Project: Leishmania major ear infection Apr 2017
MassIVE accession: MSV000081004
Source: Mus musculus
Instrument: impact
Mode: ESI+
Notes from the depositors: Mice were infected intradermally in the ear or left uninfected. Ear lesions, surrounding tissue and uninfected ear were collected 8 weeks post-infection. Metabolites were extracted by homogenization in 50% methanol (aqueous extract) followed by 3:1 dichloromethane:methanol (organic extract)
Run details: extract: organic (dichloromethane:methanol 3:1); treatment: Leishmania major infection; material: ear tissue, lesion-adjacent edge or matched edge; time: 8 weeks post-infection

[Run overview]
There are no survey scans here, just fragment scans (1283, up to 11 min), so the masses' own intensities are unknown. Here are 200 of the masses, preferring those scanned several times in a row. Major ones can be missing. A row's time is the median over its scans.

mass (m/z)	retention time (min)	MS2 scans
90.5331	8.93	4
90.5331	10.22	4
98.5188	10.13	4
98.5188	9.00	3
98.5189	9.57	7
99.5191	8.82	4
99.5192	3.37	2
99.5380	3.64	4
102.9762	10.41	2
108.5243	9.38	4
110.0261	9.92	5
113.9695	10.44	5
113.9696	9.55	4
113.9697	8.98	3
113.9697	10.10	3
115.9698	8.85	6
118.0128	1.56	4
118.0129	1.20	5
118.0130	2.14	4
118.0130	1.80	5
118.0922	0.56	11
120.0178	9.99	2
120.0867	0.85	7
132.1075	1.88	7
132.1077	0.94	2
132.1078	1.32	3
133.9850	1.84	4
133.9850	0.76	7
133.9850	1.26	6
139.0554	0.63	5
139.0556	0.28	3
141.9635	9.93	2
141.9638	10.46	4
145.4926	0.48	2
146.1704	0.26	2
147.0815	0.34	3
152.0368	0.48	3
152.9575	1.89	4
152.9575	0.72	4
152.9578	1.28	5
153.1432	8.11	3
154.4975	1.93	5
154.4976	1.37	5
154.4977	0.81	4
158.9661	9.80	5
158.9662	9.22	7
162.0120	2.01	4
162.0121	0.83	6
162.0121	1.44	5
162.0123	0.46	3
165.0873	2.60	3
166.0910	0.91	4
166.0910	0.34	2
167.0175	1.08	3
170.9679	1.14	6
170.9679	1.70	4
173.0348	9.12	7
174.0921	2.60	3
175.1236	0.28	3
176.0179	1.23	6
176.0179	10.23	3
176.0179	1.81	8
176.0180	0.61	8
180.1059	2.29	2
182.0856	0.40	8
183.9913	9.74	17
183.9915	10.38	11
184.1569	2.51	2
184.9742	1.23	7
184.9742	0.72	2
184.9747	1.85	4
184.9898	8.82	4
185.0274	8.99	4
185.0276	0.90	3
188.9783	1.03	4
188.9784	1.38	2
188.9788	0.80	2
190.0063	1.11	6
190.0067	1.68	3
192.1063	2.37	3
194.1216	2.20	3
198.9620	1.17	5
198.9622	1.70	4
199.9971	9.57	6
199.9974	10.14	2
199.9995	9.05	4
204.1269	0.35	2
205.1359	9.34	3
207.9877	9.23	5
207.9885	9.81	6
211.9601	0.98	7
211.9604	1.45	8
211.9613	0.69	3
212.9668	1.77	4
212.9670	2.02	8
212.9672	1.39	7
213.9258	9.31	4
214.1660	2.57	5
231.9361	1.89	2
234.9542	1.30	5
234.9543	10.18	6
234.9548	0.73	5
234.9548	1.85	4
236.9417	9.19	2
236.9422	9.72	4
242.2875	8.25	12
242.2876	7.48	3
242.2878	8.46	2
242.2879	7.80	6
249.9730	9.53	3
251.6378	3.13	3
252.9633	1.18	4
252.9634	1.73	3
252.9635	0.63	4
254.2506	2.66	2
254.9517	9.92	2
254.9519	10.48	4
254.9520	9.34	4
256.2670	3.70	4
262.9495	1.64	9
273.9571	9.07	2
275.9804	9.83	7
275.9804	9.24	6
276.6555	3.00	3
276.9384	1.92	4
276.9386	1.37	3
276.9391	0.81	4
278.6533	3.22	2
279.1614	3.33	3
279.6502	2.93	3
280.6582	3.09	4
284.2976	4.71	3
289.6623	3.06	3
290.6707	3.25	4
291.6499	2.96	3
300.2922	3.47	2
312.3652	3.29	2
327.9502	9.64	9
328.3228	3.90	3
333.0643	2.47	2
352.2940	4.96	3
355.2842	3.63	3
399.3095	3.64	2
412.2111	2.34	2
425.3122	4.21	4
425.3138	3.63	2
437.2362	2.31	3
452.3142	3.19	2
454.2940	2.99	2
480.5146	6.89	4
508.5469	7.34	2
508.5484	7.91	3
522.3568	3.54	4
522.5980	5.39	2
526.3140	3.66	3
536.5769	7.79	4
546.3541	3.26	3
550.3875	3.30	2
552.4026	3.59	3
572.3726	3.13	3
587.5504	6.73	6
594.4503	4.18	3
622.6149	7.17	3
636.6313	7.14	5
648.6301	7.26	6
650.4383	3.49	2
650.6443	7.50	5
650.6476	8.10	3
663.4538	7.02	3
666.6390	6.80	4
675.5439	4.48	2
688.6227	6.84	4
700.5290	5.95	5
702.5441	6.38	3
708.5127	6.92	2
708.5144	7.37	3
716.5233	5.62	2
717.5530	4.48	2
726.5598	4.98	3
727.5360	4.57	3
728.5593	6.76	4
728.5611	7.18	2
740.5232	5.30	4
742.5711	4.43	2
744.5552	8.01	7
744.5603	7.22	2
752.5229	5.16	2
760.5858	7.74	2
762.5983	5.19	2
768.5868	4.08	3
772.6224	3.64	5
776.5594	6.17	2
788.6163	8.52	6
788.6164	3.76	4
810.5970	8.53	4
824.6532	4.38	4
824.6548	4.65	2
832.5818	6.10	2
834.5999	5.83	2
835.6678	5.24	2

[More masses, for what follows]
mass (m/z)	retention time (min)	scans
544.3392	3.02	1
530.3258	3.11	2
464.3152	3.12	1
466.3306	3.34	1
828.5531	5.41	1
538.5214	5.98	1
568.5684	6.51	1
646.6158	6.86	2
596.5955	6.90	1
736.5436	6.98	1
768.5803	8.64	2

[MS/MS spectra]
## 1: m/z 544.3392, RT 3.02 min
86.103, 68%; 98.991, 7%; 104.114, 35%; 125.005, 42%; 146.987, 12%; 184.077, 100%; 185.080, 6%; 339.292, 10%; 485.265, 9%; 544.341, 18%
Tentatively the lipid LPC 20:4 (C28H50NO7P, [M+H]+). Much of the strong signal is not assigned to this ion.

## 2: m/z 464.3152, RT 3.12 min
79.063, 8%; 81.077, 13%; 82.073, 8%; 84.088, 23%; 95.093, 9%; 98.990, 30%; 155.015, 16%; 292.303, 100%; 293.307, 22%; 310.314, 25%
Probably LPE O-18:2, C23H46NO6P, as [M+H]+.
Peak formulas, by exact mass:
- m/z 292.303 C20H38N+
- m/z 310.314 C20H40NO+

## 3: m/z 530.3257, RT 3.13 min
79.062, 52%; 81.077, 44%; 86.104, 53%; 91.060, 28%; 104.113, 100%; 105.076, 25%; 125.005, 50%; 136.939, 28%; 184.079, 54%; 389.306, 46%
Level 3: LPE 22:4 | C27H48NO7P | [M+H]+. Double-bond position and branching are not determined.
Peak formulas, by exact mass:
- m/z 389.306 C25H41O3+

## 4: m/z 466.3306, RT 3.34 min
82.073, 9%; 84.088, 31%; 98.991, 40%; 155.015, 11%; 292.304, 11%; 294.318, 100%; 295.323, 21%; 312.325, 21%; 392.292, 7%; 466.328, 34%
Tentatively the lipid LPE O-18:1 (C23H48NO6P, [M+H]+).
Peak formulas, by exact mass:
- m/z 294.318 C20H40N+
- m/z 312.325 C20H42NO+
- m/z 392.292 C20H43NO4P+ (loss of C3H6O2)
- m/z 466.328 C23H49NO6P+ precursor

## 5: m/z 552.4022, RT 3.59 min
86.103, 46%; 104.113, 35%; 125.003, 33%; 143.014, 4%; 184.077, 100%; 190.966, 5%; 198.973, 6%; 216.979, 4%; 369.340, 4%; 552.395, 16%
Probably PC O-20:0, C28H58NO7P, as [M+H]+.
Peak formulas, by exact mass:
- m/z 184.077 C12H10NO+

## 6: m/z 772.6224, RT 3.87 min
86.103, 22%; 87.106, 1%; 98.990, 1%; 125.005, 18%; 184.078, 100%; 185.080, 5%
Lipid PC O-36:2 (C44H86NO7P, [M+H]+); chains and positions are not fixed.
Peak formulas, by exact mass:
- m/z 184.078 C12H10NO+

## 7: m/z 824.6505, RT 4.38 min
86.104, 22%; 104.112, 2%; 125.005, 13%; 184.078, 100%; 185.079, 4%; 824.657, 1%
Lipid PC O-40:4 (C48H90NO7P, [M+H]+); chains and positions are not fixed.
Peak formulas, by exact mass:
- m/z 184.078 C12H10NO+
- m/z 824.657 C48H91NO7P+ precursor

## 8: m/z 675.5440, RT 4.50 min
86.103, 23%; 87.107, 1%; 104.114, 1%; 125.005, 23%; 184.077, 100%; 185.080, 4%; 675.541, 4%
Lipid SM 32:1;O2 (C37H75N2O6P, [M+H]+); chains and positions are not fixed. A better scan would help confirm this.
Peak formulas, by exact mass:
- m/z 184.077 C12H10NO+
- m/z 675.541 C37H76N2O6P+ precursor

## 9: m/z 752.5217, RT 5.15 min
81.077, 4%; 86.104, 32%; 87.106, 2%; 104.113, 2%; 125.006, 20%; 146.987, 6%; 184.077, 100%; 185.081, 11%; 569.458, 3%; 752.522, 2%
Probably PC 34:5, C42H74NO8P, as [M+H]+. A better scan would help confirm this.
Peak formulas, by exact mass:
- m/z 184.077 C12H10NO+
- m/z 752.522 C42H75NO8P+ precursor

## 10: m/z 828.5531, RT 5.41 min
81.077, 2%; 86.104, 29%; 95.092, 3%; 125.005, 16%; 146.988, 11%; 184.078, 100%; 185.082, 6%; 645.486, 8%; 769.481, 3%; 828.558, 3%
Probably PC 40:9, C48H78NO8P, as [M+H]+.
Peak formulas, by exact mass:
- m/z 184.078 C12H10NO+
- m/z 828.558 C48H79NO8P+ precursor

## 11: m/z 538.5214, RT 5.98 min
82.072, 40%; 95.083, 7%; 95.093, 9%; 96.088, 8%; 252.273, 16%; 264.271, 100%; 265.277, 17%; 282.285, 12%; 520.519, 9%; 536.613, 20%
Probably Cer 34:1;O2, C34H67NO3, as [M+H]+.
Peak formulas, by exact mass:
- m/z 264.271 C18H34N+

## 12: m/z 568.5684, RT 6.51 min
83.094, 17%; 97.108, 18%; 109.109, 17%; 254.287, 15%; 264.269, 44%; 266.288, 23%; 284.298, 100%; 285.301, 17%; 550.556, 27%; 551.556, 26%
Tentatively the lipid Cer 36:0;O2 (C36H73NO3, [M+H]+).

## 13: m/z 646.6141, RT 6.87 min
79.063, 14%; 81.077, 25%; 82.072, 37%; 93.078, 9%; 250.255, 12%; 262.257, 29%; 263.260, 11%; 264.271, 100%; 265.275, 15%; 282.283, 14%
Level 3: Cer 18:1;O2/24:2 | C42H79NO3 | [M+H]+.
Peak formulas, by exact mass:
- m/z 250.255 C17H32N+
- m/z 264.271 C18H34N+
- m/z 282.283 C18H36NO+

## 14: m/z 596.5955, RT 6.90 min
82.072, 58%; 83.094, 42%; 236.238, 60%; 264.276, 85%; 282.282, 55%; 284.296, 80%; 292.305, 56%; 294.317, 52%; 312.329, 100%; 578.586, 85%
Tentatively the lipid Cer 38:0;O2 (C38H77NO3, [M+H]+).
Peak formulas, by exact mass:
- m/z 236.238 C16H30N+
- m/z 282.282 C18H36NO+
- m/z 284.296 C18H38NO+
- m/z 294.317 C20H40N+
- m/z 312.329 C20H42NO+
- m/z 578.586 C38H76NO2+ (loss of H2O)

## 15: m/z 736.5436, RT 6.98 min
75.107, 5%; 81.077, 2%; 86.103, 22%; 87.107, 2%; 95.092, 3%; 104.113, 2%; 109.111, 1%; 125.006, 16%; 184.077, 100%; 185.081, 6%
Tentatively the lipid PS O-33:0 (C39H78NO9P, [M+H]+). A better scan would help confirm this.
Peak formulas, by exact mass:
- m/z 184.077 C12H10NO+

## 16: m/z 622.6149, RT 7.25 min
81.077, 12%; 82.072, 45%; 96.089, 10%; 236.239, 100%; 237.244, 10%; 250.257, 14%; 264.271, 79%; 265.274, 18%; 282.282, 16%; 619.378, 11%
[M+H]+ of Cer 40:1;O2, C40H79NO3 (rule-based lipid annotation).
Peak formulas, by exact mass:
- m/z 236.239 C16H30N+
- m/z 264.271 C18H34N+
- m/z 282.282 C18H36NO+

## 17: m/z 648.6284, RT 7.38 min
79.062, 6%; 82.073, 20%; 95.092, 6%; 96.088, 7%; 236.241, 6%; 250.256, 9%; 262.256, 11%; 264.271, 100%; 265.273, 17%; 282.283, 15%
[M+H]+ of Cer 18:1;O2/24:1, C42H81NO3 (rule-based lipid annotation).
Peak formulas, by exact mass:
- m/z 250.256 C17H32N+
- m/z 262.256 C18H32N+
- m/z 264.271 C18H34N+
- m/z 282.283 C18H36NO+

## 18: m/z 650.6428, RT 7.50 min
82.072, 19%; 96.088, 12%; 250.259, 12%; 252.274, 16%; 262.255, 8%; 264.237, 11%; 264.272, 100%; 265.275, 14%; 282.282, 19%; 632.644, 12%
ceramide; Cer 18:1;O2/24:0; C42H83NO3; [M+H]+.
Peak formulas, by exact mass:
- m/z 262.255 C18H32N+
- m/z 264.272 C18H34N+
- m/z 282.282 C18H36NO+

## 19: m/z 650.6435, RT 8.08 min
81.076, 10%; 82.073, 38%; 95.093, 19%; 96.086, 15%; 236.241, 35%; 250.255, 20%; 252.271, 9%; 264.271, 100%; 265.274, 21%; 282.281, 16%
ceramide; Cer 42:1;O2; C42H83NO3; [M+H]+.
Peak formulas, by exact mass:
- m/z 250.255 C17H32N+
- m/z 252.271 C17H34N+
- m/z 264.271 C18H34N+
- m/z 282.281 C18H36NO+

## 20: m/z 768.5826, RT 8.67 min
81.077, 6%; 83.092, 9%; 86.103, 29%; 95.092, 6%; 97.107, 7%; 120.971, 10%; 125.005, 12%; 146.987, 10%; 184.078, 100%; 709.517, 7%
Tentatively the lipid PC O-36:4 (C44H82NO7P, [M+H]+). A better scan would help confirm this.
Peak formulas, by exact mass:
- m/z 184.078 C12H10NO+
- m/z 709.517 C41H74O7P+ (loss of C3H9N)

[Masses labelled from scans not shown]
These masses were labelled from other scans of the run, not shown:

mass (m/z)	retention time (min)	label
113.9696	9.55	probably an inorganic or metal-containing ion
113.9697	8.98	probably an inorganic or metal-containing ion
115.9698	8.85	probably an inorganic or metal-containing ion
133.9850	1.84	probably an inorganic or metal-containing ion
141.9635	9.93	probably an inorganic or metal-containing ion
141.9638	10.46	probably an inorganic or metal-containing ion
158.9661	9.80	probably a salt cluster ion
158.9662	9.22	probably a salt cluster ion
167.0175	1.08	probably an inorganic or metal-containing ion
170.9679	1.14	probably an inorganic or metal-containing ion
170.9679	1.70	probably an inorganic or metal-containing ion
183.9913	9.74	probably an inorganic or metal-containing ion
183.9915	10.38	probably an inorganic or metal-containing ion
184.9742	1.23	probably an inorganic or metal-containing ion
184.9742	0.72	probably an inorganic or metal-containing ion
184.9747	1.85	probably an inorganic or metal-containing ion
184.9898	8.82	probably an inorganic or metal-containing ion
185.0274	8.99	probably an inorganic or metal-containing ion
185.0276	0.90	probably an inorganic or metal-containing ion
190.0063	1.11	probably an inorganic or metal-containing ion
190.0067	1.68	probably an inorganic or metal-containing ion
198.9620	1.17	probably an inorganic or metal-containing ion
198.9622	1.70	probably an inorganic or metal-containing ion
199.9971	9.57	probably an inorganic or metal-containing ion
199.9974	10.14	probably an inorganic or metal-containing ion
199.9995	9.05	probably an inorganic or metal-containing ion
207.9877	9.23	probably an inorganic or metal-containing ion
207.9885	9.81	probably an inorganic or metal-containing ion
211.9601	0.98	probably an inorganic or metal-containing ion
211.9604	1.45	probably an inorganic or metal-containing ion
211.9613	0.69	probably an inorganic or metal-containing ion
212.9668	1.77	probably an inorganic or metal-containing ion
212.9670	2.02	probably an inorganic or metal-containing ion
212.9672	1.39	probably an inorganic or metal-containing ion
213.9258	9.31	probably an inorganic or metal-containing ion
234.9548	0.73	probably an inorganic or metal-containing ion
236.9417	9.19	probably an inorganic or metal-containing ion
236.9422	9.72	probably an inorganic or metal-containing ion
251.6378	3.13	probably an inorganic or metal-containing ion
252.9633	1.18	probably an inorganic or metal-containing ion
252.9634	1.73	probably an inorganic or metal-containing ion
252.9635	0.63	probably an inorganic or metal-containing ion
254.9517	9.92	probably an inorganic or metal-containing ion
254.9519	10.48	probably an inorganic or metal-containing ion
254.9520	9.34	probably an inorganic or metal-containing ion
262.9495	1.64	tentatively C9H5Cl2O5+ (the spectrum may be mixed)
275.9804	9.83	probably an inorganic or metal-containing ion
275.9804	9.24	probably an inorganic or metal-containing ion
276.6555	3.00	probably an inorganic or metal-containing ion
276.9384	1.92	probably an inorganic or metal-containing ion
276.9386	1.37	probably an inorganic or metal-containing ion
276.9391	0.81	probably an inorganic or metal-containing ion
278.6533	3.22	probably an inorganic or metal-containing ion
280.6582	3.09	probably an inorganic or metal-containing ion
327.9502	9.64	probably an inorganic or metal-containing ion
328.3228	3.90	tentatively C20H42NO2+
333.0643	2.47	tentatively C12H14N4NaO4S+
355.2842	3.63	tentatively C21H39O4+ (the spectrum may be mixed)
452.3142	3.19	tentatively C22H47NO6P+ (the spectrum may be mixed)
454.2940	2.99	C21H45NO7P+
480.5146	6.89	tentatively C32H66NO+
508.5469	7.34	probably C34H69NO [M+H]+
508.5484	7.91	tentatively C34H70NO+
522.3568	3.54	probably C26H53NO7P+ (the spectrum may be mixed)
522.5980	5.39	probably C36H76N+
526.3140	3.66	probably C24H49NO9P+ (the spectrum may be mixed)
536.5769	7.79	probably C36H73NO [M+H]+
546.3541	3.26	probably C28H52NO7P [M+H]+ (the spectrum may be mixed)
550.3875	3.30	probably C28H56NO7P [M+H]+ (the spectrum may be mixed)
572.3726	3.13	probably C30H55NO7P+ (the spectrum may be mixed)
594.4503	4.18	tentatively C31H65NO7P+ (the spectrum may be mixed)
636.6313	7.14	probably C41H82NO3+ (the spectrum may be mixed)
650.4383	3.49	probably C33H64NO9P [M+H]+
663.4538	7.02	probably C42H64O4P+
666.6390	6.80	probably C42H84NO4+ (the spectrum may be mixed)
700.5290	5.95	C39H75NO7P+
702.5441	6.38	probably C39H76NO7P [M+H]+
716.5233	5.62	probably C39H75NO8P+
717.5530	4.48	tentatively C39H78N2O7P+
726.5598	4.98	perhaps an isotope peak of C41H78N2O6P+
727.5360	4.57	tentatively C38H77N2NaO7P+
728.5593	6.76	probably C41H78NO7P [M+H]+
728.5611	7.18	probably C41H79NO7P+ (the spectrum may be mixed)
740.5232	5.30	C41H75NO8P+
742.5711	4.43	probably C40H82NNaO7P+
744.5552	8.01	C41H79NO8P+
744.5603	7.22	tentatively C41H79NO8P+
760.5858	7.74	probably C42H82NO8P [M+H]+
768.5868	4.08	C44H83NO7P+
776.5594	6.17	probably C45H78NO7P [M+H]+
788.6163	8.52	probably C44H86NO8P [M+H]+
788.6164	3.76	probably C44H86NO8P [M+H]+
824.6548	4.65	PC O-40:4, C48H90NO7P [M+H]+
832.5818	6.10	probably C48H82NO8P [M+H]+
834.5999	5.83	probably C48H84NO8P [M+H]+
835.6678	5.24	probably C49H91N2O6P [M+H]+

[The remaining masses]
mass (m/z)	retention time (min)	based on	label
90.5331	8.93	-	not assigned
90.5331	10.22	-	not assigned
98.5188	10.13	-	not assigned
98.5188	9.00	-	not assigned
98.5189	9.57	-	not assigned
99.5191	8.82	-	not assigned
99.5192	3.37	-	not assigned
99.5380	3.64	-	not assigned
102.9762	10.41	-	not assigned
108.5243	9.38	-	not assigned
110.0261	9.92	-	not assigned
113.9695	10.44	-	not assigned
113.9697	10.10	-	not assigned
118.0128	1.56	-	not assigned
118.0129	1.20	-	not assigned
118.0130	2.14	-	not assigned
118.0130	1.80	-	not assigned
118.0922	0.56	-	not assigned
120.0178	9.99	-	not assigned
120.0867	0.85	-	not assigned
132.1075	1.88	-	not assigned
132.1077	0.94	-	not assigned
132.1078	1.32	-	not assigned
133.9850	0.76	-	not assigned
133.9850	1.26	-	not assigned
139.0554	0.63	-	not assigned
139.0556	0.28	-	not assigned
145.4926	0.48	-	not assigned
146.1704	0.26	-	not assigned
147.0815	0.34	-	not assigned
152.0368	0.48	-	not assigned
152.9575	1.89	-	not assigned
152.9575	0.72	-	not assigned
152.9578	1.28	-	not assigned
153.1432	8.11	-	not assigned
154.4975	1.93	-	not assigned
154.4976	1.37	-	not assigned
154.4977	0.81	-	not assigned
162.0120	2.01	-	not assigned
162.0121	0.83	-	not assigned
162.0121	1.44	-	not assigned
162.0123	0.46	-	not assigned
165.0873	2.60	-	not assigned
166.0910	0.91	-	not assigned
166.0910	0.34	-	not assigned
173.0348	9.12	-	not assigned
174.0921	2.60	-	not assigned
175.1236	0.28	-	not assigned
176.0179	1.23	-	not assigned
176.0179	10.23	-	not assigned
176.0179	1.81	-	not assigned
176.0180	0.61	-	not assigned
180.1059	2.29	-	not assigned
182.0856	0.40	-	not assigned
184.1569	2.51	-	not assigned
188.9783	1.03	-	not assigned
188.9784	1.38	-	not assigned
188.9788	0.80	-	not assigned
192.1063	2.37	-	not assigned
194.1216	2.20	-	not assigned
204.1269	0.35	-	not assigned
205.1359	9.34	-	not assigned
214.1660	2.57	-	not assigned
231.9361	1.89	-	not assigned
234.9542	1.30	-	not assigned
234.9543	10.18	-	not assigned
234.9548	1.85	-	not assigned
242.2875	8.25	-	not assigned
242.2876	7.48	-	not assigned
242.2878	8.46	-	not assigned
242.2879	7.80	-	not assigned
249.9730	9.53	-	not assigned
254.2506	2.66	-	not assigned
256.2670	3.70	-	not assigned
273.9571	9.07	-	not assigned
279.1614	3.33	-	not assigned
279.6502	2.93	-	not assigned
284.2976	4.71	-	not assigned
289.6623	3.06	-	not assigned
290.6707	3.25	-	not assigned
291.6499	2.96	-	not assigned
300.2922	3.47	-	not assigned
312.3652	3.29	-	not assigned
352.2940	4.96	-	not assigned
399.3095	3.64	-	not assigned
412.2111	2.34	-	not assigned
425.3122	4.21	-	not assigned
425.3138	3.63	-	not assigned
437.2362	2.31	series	probably an ethoxylated polymer, one of a series 44.026 Da apart in neutral mass
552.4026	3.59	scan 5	likely PC O-20:0, C28H58NO7P [M+H]+
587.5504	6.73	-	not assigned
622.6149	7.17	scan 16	Cer 40:1;O2, C40H79NO3 [M+H]+
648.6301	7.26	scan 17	Cer 18:1;O2/24:1, C42H81NO3 [M+H]+
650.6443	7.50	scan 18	Cer 18:1;O2/24:0, C42H83NO3 [M+H]+
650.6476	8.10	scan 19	Cer 42:1;O2, C42H83NO3 [M+H]+
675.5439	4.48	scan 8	likely SM 32:1;O2, C37H75N2O6P [M+H]+
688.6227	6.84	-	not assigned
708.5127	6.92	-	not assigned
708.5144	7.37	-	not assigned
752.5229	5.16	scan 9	likely PC 34:5, C42H74NO8P [M+H]+
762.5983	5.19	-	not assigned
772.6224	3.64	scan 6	PC O-36:2, C44H86NO7P [M+H]+
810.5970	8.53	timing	probably [M+Na]+ of the molecule that gives 788.6163 (C44H86NO8P)
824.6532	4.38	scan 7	PC O-40:4, C48H90NO7P [M+H]+
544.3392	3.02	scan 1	tentatively LPC 20:4, C28H50NO7P [M+H]+ (the spectrum may be mixed)
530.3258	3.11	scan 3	LPE 22:4, C27H48NO7P [M+H]+
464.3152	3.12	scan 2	likely LPE O-18:2, C23H46NO6P [M+H]+
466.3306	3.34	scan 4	tentatively LPE O-18:1, C23H48NO6P [M+H]+
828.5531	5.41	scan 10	likely PC 40:9, C48H78NO8P [M+H]+
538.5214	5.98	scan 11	likely Cer 34:1;O2, C34H67NO3 [M+H]+
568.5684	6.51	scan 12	tentatively Cer 36:0;O2, C36H73NO3 [M+H]+
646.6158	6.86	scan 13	Cer 18:1;O2/24:2, C42H79NO3 [M+H]+
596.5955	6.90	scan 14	tentatively Cer 38:0;O2, C38H77NO3 [M+H]+
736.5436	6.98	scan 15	tentatively PS O-33:0, C39H78NO9P [M+H]+
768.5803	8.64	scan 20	tentatively PC O-36:4, C44H82NO7P [M+H]+

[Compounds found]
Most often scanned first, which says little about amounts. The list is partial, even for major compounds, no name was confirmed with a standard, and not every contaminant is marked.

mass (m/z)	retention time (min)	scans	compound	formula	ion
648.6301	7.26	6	Cer 18:1;O2/24:1	C42H81NO3	[M+H]+
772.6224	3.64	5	PC O-36:2	C44H86NO7P	[M+H]+
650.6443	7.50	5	Cer 18:1;O2/24:0	C42H83NO3	[M+H]+
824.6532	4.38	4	PC O-40:4	C48H90NO7P	[M+H]+
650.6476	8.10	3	Cer 42:1;O2	C42H83NO3	[M+H]+
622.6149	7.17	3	Cer 40:1;O2	C40H79NO3	[M+H]+
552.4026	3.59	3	likely PC O-20:0	C28H58NO7P	[M+H]+
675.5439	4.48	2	likely SM 32:1;O2	C37H75N2O6P	[M+H]+
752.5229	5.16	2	likely PC 34:5	C42H74NO8P	[M+H]+
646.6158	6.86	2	Cer 18:1;O2/24:2	C42H79NO3	[M+H]+
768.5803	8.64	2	tentatively PC O-36:4	C44H82NO7P	[M+H]+
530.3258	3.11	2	LPE 22:4	C27H48NO7P	[M+H]+
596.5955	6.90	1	tentatively Cer 38:0;O2	C38H77NO3	[M+H]+
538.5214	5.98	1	likely Cer 34:1;O2	C34H67NO3	[M+H]+
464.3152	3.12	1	likely LPE O-18:2	C23H46NO6P	[M+H]+
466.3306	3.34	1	tentatively LPE O-18:1	C23H48NO6P	[M+H]+
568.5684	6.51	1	tentatively Cer 36:0;O2	C36H73NO3	[M+H]+
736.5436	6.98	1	tentatively PS O-33:0	C39H78NO9P	[M+H]+
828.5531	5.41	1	likely PC 40:9	C48H78NO8P	[M+H]+
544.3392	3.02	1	tentatively LPC 20:4 (the spectrum may be mixed)	C28H50NO7P	[M+H]+